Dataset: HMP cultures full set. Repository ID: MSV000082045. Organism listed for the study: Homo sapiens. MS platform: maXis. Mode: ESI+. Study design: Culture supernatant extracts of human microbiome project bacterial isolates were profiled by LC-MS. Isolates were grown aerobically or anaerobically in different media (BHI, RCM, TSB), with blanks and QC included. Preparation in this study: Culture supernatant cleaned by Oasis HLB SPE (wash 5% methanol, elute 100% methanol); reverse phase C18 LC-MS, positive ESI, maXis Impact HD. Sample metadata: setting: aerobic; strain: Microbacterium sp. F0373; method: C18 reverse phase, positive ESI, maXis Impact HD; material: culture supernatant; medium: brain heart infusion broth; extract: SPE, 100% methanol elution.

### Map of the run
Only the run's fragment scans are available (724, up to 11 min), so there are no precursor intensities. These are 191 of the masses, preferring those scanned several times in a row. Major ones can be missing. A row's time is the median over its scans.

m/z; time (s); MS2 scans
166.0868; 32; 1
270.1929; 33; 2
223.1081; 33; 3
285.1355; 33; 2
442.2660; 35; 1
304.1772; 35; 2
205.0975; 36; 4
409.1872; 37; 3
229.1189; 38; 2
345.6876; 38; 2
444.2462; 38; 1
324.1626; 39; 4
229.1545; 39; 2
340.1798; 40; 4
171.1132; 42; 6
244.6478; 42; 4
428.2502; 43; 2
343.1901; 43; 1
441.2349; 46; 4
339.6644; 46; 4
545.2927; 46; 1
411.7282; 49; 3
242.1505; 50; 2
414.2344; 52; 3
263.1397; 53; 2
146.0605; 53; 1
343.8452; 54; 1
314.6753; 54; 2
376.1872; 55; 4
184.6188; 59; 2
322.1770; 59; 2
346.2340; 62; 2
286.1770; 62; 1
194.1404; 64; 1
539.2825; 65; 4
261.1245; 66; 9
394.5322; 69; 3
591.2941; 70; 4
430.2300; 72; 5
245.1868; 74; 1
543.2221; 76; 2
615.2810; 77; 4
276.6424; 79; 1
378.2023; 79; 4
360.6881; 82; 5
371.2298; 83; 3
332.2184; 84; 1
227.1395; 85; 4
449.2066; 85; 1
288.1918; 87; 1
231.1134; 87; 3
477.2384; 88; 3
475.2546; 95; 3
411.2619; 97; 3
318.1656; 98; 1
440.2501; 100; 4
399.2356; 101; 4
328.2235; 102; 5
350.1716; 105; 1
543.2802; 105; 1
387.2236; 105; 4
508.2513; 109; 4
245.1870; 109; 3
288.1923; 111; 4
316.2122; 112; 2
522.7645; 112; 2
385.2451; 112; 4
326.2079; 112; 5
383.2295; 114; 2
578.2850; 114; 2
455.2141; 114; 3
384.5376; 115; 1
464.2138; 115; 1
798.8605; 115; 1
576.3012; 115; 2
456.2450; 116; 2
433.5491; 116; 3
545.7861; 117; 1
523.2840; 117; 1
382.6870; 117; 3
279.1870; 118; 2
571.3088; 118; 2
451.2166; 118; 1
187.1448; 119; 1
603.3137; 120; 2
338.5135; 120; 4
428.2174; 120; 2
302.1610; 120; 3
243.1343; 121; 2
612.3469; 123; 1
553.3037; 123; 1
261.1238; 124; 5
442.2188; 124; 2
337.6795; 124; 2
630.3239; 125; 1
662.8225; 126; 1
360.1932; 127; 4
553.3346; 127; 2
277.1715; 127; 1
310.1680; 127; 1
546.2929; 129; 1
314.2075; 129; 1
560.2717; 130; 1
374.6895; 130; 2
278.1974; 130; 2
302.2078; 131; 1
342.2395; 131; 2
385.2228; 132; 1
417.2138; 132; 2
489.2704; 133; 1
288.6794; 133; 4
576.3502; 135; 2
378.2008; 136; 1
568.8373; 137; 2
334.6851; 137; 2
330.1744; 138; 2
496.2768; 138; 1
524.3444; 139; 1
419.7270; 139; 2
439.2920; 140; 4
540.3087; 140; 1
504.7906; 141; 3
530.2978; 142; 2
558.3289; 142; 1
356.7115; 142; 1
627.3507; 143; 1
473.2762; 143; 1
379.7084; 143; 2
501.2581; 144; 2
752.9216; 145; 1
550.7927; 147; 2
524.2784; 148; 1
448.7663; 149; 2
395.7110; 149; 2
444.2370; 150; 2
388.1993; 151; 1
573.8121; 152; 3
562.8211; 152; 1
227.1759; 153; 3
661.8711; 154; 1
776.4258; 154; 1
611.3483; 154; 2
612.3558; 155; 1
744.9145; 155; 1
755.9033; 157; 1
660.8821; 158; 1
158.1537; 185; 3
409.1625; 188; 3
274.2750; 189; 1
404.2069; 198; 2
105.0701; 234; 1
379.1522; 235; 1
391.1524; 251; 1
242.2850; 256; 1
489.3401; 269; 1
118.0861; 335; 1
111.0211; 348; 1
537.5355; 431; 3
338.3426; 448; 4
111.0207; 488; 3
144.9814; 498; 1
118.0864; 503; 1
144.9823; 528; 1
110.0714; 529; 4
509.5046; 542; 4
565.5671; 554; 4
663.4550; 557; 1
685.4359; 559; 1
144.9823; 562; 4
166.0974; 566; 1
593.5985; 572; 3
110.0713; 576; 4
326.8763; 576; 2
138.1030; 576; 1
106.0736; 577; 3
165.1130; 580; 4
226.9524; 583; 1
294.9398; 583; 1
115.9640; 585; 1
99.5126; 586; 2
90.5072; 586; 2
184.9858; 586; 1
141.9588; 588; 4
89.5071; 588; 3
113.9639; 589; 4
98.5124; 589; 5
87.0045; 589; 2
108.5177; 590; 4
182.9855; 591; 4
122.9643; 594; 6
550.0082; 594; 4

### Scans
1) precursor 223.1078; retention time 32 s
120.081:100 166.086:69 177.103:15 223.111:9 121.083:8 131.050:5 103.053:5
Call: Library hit: Glycyl-L-phenylalanine; C11H14N2O3; [M+H]+; NCC(=O)NC(Cc1ccccc1)C(=O)O.
Peak formulas, by exact mass: 103.053: C8H7+ | 120.081: C8H10N+ phenylalanine immonium | 131.050: C9H7O+ | 166.086: C9H12NO2+ from *NC(Cc1ccccc1)C(=O)O | 177.103: C10H13N2O+

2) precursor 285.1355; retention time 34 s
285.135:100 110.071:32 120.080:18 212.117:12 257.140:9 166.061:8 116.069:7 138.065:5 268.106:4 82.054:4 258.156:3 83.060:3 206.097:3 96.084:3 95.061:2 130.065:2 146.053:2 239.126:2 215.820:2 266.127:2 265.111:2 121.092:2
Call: [M+H]+ of C15H16N4O2; a weak lead is CYCLO(-HIS-PHE), O=C1NC(Cc2cnc[nH]2)C(=O)NC1Cc1ccccc1 or something close to it.
Peak formulas, by exact mass: 83.060: C4H7N2+ | 95.061: C5H7N2+ | 110.071: C5H8N3+ | 120.080: C8H10N+ | 130.065: C9H8N+ | 138.065: C6H8N3O+ | 166.061: C7H8N3O2+ | 212.117: C13H14N3+ | 257.140: C14H17N4O+ | 268.106: C15H14N3O2+ | 285.135: C15H17N4O2+ (precursor)

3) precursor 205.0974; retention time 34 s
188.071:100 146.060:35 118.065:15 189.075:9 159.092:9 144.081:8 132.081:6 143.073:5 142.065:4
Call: Tryptophan, C11H12N2O2, [M+H]+, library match (level 2). SMILES NC(Cc1c[nH]c2ccccc12)C(=O)O Ambiguous: O=C(O)CNCc1c[nH]c2ccccc12 fits too. Class: Indoles and derivatives.
Peak formulas, by exact mass: 118.065: C8H8N+ | 132.081: C9H10N+ | 142.065: C10H8N+ | 144.081: C10H10N+ | 146.060: C9H8NO+ | 159.092: C10H11N2+ | 188.071: C11H10NO2+

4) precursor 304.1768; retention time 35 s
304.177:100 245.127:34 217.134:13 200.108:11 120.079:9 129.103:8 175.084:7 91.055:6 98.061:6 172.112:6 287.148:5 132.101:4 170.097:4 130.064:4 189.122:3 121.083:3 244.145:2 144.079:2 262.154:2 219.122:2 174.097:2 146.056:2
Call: Likely N=C(N)NCCCC1NC(=O)C(Cc2ccccc2)NC1=O or a close isomer (C15H21N5O2, [M+H]+). Class: Carboxylic acids and derivatives.
Peak formulas, by exact mass: 91.055: C7H7+ | 98.061: C5H8NO+ | 120.079: C8H10N+ | 130.064: C9H8N+ | 132.101: C6H14NO2+ | 170.097: C12H12N+ | 172.112: C12H14N+ | 174.097: C5H12N5O2+ | 175.084: C8H9N5+• | 200.108: C13H14NO+ | 217.134: C13H17N2O+ | 244.145: C14H18N3O+ | 245.127: C14H17N2O2+ | 262.154: C14H20N3O2+ | 287.148: C15H19N4O2+ | 304.177: C15H22N5O2+ (precursor)

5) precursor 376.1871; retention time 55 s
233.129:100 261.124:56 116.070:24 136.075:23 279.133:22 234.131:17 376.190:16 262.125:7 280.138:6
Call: Likely Pro-Tyr-Pro, O=C(NC(Cc1ccc(O)cc1)C(=O)N1CCCC1C(=O)O)C1CCCN1 or a close isomer (C19H25N3O5, [M+H]+).
Peak formulas, by exact mass: 116.070: C5H10NO2+ | 136.075: C8H10NO+ | 233.129: C13H17N2O2+ | 261.124: C14H17N2O3+ | 279.133: C14H19N2O4+ | 376.190: C19H26N3O5+ (precursor)

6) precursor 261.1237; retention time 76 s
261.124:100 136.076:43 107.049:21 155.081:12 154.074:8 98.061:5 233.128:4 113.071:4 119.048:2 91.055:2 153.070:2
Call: Level 3: C14H16N2O3 | [M+H]+ | cyclo(tyrosyl-prolyl) or isomer | O=C1C(Cc2ccc(O)cc2)N=C(O)C2CCCN12.
Peak formulas, by exact mass: 91.055: C7H7+ | 98.061: C5H8NO+ | 107.049: C7H7O+ | 113.071: C5H9N2O+ | 119.048: C8H7O+ | 136.076: C8H10NO+ | 153.070: C12H9+ | 154.074: C7H10N2O2+• | 155.081: C7H11N2O2+ | 233.128: C13H17N2O2+ | 261.124: C14H17N2O3+ (precursor)

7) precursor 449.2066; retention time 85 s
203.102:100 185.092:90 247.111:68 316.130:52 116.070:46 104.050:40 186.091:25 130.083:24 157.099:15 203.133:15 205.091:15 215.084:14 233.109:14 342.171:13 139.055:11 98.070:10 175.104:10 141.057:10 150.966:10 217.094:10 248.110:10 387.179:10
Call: [M+H]+ of C18H32N4O7S; a weak lead is CSCCC(NC(=O)C(NC(=O)C(N)C(C)O)C(C)O)C(=O)N1CCCC1C(=O)O or something close to it.
Peak formulas, by exact mass: 104.050: C7H6N+ | 116.070: C5H10NO2+ | 139.055: C11H7+ | 185.092: C8H13N2O3+ | 186.091: C12H12NO+ | 203.102: C8H15N2O4+ | 205.091: C12H15NS+• | 233.109: C13H17N2S+ | 247.111: C10H19N2O3S+ | 342.171: C17H28NO4S+

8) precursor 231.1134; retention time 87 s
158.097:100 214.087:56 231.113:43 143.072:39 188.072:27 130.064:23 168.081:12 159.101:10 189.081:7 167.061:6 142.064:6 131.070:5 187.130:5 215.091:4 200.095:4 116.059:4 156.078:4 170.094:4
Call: Formula C13H14N2O2, ion [M+H]+. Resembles Tetrahydroharman-3-carboxylic acid (CC1NC(C(=O)O)Cc2c1[nH]c1ccccc21) but not peak for peak; possibly an isomer. (Alkaloids and derivatives > Harmala alkaloids).
Peak formulas, by exact mass: 130.064: C9H8N+ | 143.072: C10H9N+• | 158.097: C11H12N+ | 168.081: C12H10N+ | 214.087: C13H12NO2+ | 231.113: C13H15N2O2+ (precursor)

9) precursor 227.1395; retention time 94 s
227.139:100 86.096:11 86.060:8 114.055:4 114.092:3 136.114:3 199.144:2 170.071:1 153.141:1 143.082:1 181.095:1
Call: cyclo(L-Leu-L-4-Hyp), C11H18N2O3, [M+H]+, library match (level 2). SMILES CC(C)CC1NC(=O)C2CC(O)CN2C1=O Regioisomers cannot be ruled out by MS2. Belongs to Carboxylic acids and derivatives.
Peak formulas, by exact mass: 86.060: C4H8NO+ | 86.096: C5H12N+ | 114.055: C5H8NO2+ | 114.092: C6H12NO+ | 143.082: C6H11N2O2+ | 199.144: C10H19N2O2+ | 227.139: C11H19N2O3+ (precursor)

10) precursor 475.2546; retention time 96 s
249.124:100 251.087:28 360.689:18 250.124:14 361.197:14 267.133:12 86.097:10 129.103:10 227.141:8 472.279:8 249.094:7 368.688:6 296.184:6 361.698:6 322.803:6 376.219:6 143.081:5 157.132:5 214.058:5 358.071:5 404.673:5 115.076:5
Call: [2M+Na]+ of C11H18N2O3; a weak lead is cyclo(L-Leu-L-4-Hyp), CC(C)CC1NC(=O)C2CC(O)CN2C1=O or something close to it. Class: Carboxylic acids and derivatives. Another ion of the same compound would help confirm this.
Peak formulas, by exact mass: 86.097: C5H12N+ | 115.076: C6H11O2+ | 143.081: C6H11N2O2+ | 157.132: C8H17N2O+ | 214.058: C9H9N3NaO2+ | 249.094: C9H14N4NaO3+ | 251.087: C11H16NaO5+

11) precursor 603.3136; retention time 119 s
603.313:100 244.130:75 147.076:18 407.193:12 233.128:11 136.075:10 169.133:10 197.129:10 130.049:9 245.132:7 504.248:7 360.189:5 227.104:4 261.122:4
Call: Likely CC(C)C(N)C(=O)N1CCCC1C(=O)NC(Cc1ccc(O)cc1)C(=O)N1CCCC1C(=O)NC(CCC(N)=O)C(=O)O or a close isomer (C29H42N6O8, [M+H]+). Class: Polypeptides.
Peak formulas, by exact mass: 130.049: C5H8NO3+ | 136.075: C8H10NO+ | 147.076: C5H11N2O3+ | 169.133: C9H17N2O+ | 197.129: C10H17N2O2+ | 227.104: C11H11N6+ | 233.128: C13H17N2O2+ | 261.122: C14H17N2O3+ | 603.313: C29H43N6O8+ (precursor)

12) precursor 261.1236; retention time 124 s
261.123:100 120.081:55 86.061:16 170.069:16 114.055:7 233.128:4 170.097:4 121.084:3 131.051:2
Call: Tentative: cyclo(Phe-4-Hyp) (C14H16N2O3, [M+H]+), O=C1NC(Cc2ccccc2)C(=O)N2CC(O)CC12, or a close isomer. Belongs to Organic acids and derivatives > Carboxylic acids and derivatives.
Peak formulas, by exact mass: 114.055: C5H8NO2+ | 120.081: C8H10N+ | 170.069: C7H10N2O3+• | 233.128: C13H17N2O2+ | 261.123: C14H17N2O3+ (precursor)

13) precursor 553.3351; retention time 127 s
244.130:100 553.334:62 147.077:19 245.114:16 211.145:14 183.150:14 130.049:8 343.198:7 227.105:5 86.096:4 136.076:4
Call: [M+H]+ of C26H44N6O7; a weak lead is CC(C)CC(N)C(=O)N1CCCC1C(=O)NC(C(=O)N1CCCC1C(=O)NC(CCC(N)=O)C(=O)O)C(C)C or something close to it.
Peak formulas, by exact mass: 86.096: C5H12N+ | 130.049: C5H8NO3+ | 136.076: C8H10NO+ | 183.150: C10H19N2O+ | 211.145: C11H19N2O2+ | 343.198: C15H27N4O5+ | 553.334: C26H45N6O7+ (precursor)

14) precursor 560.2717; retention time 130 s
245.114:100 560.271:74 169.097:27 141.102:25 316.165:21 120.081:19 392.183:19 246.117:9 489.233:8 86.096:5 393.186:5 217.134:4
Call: Likely CC(N)C(=O)N1CCCC1C(=O)NC(Cc1ccccc1)C(=O)N1CCCC1C(=O)NC(CCC(=O)O)C(=O)O or a close isomer (C27H37N5O8, [M+H]+). Class: Polypeptides.
Peak formulas, by exact mass: 86.096: C5H12N+ | 120.081: C8H10N+ | 141.102: C7H13N2O+ | 169.097: C8H13N2O2+ | 217.134: C13H17N2O+ | 245.114: C10H17N2O5+ | 316.165: C17H22N3O3+ | 489.233: C24H33N4O7+ | 560.271: C27H38N5O8+ (precursor)

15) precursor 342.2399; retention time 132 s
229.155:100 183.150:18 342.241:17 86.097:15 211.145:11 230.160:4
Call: Putatively diprotin A (C17H31N3O4, [M+H]+): CCC(C)C(N)C(=O)N1CCCC1C(=O)NC(C(=O)O)C(C)CC Isomers are not excluded. Belongs to Organic acids and derivatives / Carboxylic acids and derivatives.
Peak formulas, by exact mass: 86.097: C5H12N+ | 183.150: C10H19N2O+ | 211.145: C11H19N2O2+ | 229.155: C11H21N2O3+ | 342.241: C17H32N3O4+ (precursor)

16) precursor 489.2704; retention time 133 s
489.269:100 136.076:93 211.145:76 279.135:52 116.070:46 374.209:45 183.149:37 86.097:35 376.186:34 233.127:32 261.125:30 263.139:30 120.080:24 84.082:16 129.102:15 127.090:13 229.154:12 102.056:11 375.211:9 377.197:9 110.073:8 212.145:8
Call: [M+H]+ of C25H36N4O6; a weak lead is CC(C)CC(N)C(=O)N1CCCC1C(=O)NC(Cc1ccc(O)cc1)C(=O)N1CCCC1C(=O)O or something close to it. Class: Polypeptides.
Peak formulas, by exact mass: 86.097: C5H12N+ | 102.056: C4H8NO2+ | 116.070: C5H10NO2+ | 120.080: C8H10N+ | 129.102: C6H13N2O+ | 136.076: C8H10NO+ | 183.149: C10H19N2O+ | 211.145: C11H19N2O2+ | 229.154: C11H21N2O3+ | 233.127: C13H17N2O2+ | 263.139: C14H19N2O3+ | 279.135: C14H19N2O4+ | 376.186: C19H26N3O5+ | 489.269: C25H37N4O6+ (precursor)
Possible structures for C25H36N4O6 [M+H]+ (probability): CC(C)CC(N)C(=O)N1CCCC1C(=O)NC(Cc1ccc(O)cc1)C(=O)N1CCCC1C(=O)O: 0.21 | CCC(C)C(N)C(=O)N1CCCC1C(=O)NC(Cc1ccc(O)cc1)C(=O)N1CCCC1C(=O)O (in silico): 0.04 | something else: 0.75

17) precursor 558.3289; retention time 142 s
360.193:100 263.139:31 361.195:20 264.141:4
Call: Likely CC(C)C(N)C(=O)NC(C(=O)N1CCCC1C(=O)N1CCCC1C(=O)NC(Cc1ccccc1)C(=O)O)C(C)C or a close isomer (C29H43N5O6, [M+H]+). Class: Polypeptides.
Peak formulas, by exact mass: 263.139: C14H19N2O3+ | 360.193: C19H26N3O4+

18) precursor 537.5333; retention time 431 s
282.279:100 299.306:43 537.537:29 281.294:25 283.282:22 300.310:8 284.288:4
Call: [M+H]+ of C34H68N2O2; a weak lead is N-[2-(hexadecanoylamino)ethyl]hexadecanamide, CCCCCCCCCCCCCCCC(=O)NCCNC(=O)CCCCCCCCCCCCCCC or something close to it. Class: Fatty Acyls.
Peak formulas, by exact mass: 281.294: C18H37N2+ | 282.279: C18H36NO+ | 299.306: C18H39N2O+ | 537.537: C34H69N2O2+ (precursor)

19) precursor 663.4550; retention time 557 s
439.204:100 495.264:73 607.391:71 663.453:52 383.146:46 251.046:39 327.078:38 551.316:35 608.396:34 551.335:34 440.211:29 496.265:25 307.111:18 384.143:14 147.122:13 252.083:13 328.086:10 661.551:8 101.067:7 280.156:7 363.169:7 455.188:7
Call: Level 3: C42H63O4P | [M+H]+ | Tris(2,4-di-tert-butylphenyl)phosphate or isomer | CC(C)(C)c1ccc(OP(=O)(Oc2ccc(C(C)(C)C)cc2C(C)(C)C)Oc2ccc(C(C)(C)C)cc2C(C)(C)C)c(C(C)(C)C)c1.
Peak formulas, by exact mass: 439.204: C26H32O4P+ | 440.211: C26H33O4P+• | 495.264: C30H40O4P+ | 607.391: C38H56O4P+ | 663.453: C42H64O4P+ (precursor)

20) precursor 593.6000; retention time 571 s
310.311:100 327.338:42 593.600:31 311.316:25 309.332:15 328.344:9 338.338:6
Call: Likely CCCCCCCCCCCCCCCCCC(=O)NCCNC(=O)CCCCCCCCCCCCCCCCC or a close isomer (C38H76N2O2, [M+H]+).
Peak formulas, by exact mass: 310.311: C20H40NO+ | 327.338: C20H43N2O+ | 338.338: C22H44NO+ | 593.600: C38H77N2O2+ (precursor)

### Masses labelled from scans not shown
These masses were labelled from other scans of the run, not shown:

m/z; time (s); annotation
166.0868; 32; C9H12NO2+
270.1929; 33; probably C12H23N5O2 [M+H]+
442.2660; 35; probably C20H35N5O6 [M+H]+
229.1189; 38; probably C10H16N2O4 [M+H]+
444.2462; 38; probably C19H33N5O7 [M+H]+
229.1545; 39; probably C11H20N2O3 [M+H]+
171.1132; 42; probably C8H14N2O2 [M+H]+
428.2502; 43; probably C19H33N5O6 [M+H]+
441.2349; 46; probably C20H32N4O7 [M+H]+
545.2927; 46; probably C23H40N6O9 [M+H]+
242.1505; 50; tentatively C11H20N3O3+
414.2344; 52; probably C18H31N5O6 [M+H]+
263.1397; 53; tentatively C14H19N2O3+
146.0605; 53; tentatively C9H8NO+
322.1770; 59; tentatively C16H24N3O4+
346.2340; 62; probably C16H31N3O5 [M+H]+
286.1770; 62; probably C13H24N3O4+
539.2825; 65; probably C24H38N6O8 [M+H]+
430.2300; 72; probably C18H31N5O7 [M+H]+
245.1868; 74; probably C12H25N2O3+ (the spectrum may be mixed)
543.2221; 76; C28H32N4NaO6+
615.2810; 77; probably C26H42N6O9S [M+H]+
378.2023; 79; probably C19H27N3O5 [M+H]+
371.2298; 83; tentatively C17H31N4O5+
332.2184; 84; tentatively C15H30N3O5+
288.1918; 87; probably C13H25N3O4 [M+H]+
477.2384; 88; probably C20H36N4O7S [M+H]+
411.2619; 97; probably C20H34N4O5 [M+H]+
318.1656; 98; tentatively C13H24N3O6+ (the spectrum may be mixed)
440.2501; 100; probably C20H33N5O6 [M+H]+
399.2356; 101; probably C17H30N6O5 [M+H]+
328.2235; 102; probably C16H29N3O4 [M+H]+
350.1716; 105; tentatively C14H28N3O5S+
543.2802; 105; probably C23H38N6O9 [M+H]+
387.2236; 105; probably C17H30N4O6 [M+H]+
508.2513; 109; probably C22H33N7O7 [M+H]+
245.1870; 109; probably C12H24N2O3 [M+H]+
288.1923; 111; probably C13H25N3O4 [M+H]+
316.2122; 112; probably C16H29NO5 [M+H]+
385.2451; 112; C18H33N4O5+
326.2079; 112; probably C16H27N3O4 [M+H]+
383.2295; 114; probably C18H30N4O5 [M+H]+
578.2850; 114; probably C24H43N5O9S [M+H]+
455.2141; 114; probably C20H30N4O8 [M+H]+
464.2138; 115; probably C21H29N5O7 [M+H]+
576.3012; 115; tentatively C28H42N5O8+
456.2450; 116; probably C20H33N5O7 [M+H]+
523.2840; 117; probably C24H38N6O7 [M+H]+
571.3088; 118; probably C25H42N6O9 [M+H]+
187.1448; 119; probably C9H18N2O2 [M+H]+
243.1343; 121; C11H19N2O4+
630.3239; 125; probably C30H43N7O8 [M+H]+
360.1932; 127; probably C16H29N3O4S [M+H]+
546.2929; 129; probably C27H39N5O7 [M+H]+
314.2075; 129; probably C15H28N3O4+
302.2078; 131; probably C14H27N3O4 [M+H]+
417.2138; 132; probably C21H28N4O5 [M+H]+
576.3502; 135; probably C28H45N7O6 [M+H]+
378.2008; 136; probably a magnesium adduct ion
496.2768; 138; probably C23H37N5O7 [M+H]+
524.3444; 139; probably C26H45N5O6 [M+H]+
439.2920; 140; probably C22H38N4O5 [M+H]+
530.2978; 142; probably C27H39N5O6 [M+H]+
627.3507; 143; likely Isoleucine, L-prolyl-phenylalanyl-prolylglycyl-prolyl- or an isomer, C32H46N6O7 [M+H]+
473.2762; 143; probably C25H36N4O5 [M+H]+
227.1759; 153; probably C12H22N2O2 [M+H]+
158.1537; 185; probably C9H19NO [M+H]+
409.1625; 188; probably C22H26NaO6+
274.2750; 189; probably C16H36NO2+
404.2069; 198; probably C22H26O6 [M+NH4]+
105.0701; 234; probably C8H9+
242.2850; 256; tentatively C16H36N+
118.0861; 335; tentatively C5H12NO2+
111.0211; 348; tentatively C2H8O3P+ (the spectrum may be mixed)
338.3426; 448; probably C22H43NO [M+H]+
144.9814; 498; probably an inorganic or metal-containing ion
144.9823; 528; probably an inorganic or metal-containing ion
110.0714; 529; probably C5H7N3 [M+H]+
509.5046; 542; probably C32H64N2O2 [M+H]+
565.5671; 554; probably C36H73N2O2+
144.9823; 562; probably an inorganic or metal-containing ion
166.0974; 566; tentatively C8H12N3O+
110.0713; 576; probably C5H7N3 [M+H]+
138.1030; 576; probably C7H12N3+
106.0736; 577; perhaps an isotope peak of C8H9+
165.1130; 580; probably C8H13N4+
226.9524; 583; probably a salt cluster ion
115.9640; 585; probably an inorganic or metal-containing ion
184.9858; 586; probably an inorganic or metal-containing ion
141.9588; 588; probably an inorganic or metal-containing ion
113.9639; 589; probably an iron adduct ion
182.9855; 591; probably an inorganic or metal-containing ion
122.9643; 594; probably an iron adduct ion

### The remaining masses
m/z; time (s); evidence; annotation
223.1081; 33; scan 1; putatively Glycyl-L-phenylalanine, C11H14N2O3 [M+H]+
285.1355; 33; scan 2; tentatively CYCLO(-HIS-PHE) or an isomer, C15H16N4O2 [M+H]+
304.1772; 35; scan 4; likely N=C(N)NCCCC1NC(=O)C(Cc2ccccc2)NC1=O or an isomer, C15H21N5O2 [M+H]+
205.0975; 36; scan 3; putatively Tryptophan or an isomer, C11H12N2O2 [M+H]+
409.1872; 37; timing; probably [2M+H]+ of the molecule that gives 205.0975 (putatively Tryptophan or an isomer)
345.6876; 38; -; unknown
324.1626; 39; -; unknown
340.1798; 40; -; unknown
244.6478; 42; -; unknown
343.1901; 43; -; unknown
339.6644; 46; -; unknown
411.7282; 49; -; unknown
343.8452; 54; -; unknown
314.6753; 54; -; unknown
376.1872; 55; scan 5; likely Pro-Tyr-Pro or an isomer, C19H25N3O5 [M+H]+
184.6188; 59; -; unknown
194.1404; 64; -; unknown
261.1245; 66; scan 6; tentatively cyclo(tyrosyl-prolyl) or an isomer, C14H16N2O3 [M+H]+
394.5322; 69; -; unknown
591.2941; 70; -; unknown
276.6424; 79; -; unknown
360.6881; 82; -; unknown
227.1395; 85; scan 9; putatively cyclo(L-Leu-L-4-Hyp) or an isomer, C11H18N2O3 [M+H]+
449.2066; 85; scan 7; tentatively CSCCC(NC(=O)C(NC(=O)C(N)C(C)O)C(C)O)C(=O)N1CCCC1C(=O)O or an isomer, C18H32N4O7S [M+H]+
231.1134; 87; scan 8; tentatively Tetrahydroharman-3-carboxylic acid or an isomer, C13H14N2O2 [M+H]+
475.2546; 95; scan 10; tentatively cyclo(L-Leu-L-4-Hyp) or an isomer, C11H18N2O3 [2M+Na]+
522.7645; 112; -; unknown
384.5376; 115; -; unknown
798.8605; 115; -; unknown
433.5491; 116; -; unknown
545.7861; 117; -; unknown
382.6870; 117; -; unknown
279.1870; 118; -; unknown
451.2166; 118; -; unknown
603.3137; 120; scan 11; likely CC(C)C(N)C(=O)N1CCCC1C(=O)NC(Cc1ccc(O)cc1)C(=O)N1CCCC1C(=O)NC(CCC(N)=O)C(=O)O or an isomer, C29H42N6O8 [M+H]+
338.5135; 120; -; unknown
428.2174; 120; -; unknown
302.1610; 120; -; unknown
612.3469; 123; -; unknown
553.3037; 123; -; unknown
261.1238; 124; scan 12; tentatively cyclo(Phe-4-Hyp) or an isomer, C14H16N2O3 [M+H]+
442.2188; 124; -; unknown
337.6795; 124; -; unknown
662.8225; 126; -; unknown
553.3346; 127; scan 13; tentatively CC(C)CC(N)C(=O)N1CCCC1C(=O)NC(C(=O)N1CCCC1C(=O)NC(CCC(N)=O)C(=O)O)C(C)C or an isomer, C26H44N6O7 [M+H]+
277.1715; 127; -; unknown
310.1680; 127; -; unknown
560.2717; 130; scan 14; likely CC(N)C(=O)N1CCCC1C(=O)NC(Cc1ccccc1)C(=O)N1CCCC1C(=O)NC(CCC(=O)O)C(=O)O or an isomer, C27H37N5O8 [M+H]+
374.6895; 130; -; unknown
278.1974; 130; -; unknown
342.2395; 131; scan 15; putatively diprotin A or an isomer, C17H31N3O4 [M+H]+
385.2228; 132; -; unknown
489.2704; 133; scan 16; tentatively CC(C)CC(N)C(=O)N1CCCC1C(=O)NC(Cc1ccc(O)cc1)C(=O)N1CCCC1C(=O)O or an isomer, C25H36N4O6 [M+H]+
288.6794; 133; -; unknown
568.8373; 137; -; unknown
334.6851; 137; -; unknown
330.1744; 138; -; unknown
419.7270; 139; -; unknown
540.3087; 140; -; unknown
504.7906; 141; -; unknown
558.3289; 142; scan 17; likely CC(C)C(N)C(=O)NC(C(=O)N1CCCC1C(=O)N1CCCC1C(=O)NC(Cc1ccccc1)C(=O)O)C(C)C or an isomer, C29H43N5O6 [M+H]+
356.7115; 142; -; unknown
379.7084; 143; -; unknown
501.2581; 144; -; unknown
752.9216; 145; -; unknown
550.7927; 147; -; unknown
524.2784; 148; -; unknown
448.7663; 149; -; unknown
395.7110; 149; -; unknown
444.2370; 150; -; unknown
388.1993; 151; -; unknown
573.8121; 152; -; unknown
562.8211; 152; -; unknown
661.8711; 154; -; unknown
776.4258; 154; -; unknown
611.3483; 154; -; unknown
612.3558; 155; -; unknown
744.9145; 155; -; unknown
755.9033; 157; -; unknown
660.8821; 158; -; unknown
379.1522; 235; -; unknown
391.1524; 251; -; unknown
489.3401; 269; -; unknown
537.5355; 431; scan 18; tentatively N-[2-(hexadecanoylamino)ethyl]hexadecanamide or an isomer, C34H68N2O2 [M+H]+, usually a lab contaminant
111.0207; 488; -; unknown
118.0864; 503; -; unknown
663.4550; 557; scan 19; tentatively Tris(2,4-di-tert-butylphenyl)phosphate or an isomer, C42H63O4P [M+H]+, usually a lab contaminant
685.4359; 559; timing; probably [M+Na]+ of the molecule that gives 663.4550 (tentatively Tris(2,4-di-tert-butylphenyl)phosphate or an isomer), usually a lab contaminant
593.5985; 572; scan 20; likely CCCCCCCCCCCCCCCCCC(=O)NCCNC(=O)CCCCCCCCCCCCCCCCC or an isomer, C38H76N2O2 [M+H]+, usually a lab contaminant
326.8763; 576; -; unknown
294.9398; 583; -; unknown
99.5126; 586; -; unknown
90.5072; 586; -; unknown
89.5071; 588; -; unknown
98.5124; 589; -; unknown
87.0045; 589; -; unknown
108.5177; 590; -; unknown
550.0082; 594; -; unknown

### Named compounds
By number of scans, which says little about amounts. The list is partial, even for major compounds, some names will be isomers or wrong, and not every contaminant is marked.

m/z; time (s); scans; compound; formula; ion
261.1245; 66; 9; tentatively cyclo(tyrosyl-prolyl) or an isomer; C14H16N2O3; [M+H]+
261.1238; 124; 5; tentatively cyclo(Phe-4-Hyp) or an isomer; C14H16N2O3; [M+H]+
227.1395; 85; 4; putatively cyclo(L-Leu-L-4-Hyp) or an isomer; C11H18N2O3; [M+H]+
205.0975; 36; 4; putatively Tryptophan or an isomer; C11H12N2O2; [M+H]+
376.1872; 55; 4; likely Pro-Tyr-Pro or an isomer; C19H25N3O5; [M+H]+
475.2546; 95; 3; tentatively cyclo(L-Leu-L-4-Hyp) or an isomer; C11H18N2O3; [2M+Na]+
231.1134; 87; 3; tentatively Tetrahydroharman-3-carboxylic acid or an isomer; C13H14N2O2; [M+H]+
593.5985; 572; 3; likely CCCCCCCCCCCCCCCCCC(=O)NCCNC(=O)CCCCCCCCCCCCCCCCC or an isomer, usually a lab contaminant; C38H76N2O2; [M+H]+
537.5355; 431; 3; tentatively N-[2-(hexadecanoylamino)ethyl]hexadecanamide or an isomer, usually a lab contaminant; C34H68N2O2; [M+H]+
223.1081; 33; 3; putatively Glycyl-L-phenylalanine; C11H14N2O3; [M+H]+
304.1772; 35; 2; likely N=C(N)NCCCC1NC(=O)C(Cc2ccccc2)NC1=O or an isomer; C15H21N5O2; [M+H]+
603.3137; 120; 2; likely CC(C)C(N)C(=O)N1CCCC1C(=O)NC(Cc1ccc(O)cc1)C(=O)N1CCCC1C(=O)NC(CCC(N)=O)C(=O)O or an isomer; C29H42N6O8; [M+H]+
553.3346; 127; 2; tentatively CC(C)CC(N)C(=O)N1CCCC1C(=O)NC(C(=O)N1CCCC1C(=O)NC(CCC(N)=O)C(=O)O)C(C)C or an isomer; C26H44N6O7; [M+H]+
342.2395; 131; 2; putatively diprotin A or an isomer; C17H31N3O4; [M+H]+
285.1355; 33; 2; tentatively CYCLO(-HIS-PHE) or an isomer; C15H16N4O2; [M+H]+
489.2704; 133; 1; tentatively CC(C)CC(N)C(=O)N1CCCC1C(=O)NC(Cc1ccc(O)cc1)C(=O)N1CCCC1C(=O)O or an isomer; C25H36N4O6; [M+H]+
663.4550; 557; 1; tentatively Tris(2,4-di-tert-butylphenyl)phosphate or an isomer, usually a lab contaminant; C42H63O4P; [M+H]+
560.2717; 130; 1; likely CC(N)C(=O)N1CCCC1C(=O)NC(Cc1ccccc1)C(=O)N1CCCC1C(=O)NC(CCC(=O)O)C(=O)O or an isomer; C27H37N5O8; [M+H]+
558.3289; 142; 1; likely CC(C)C(N)C(=O)NC(C(=O)N1CCCC1C(=O)N1CCCC1C(=O)NC(Cc1ccccc1)C(=O)O)C(C)C or an isomer; C29H43N5O6; [M+H]+
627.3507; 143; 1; likely Isoleucine, L-prolyl-phenylalanyl-prolylglycyl-prolyl- or an isomer; C32H46N6O7; [M+H]+
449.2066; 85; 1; tentatively CSCCC(NC(=O)C(NC(=O)C(N)C(C)O)C(C)O)C(=O)N1CCCC1C(=O)O or an isomer; C18H32N4O7S; [M+H]+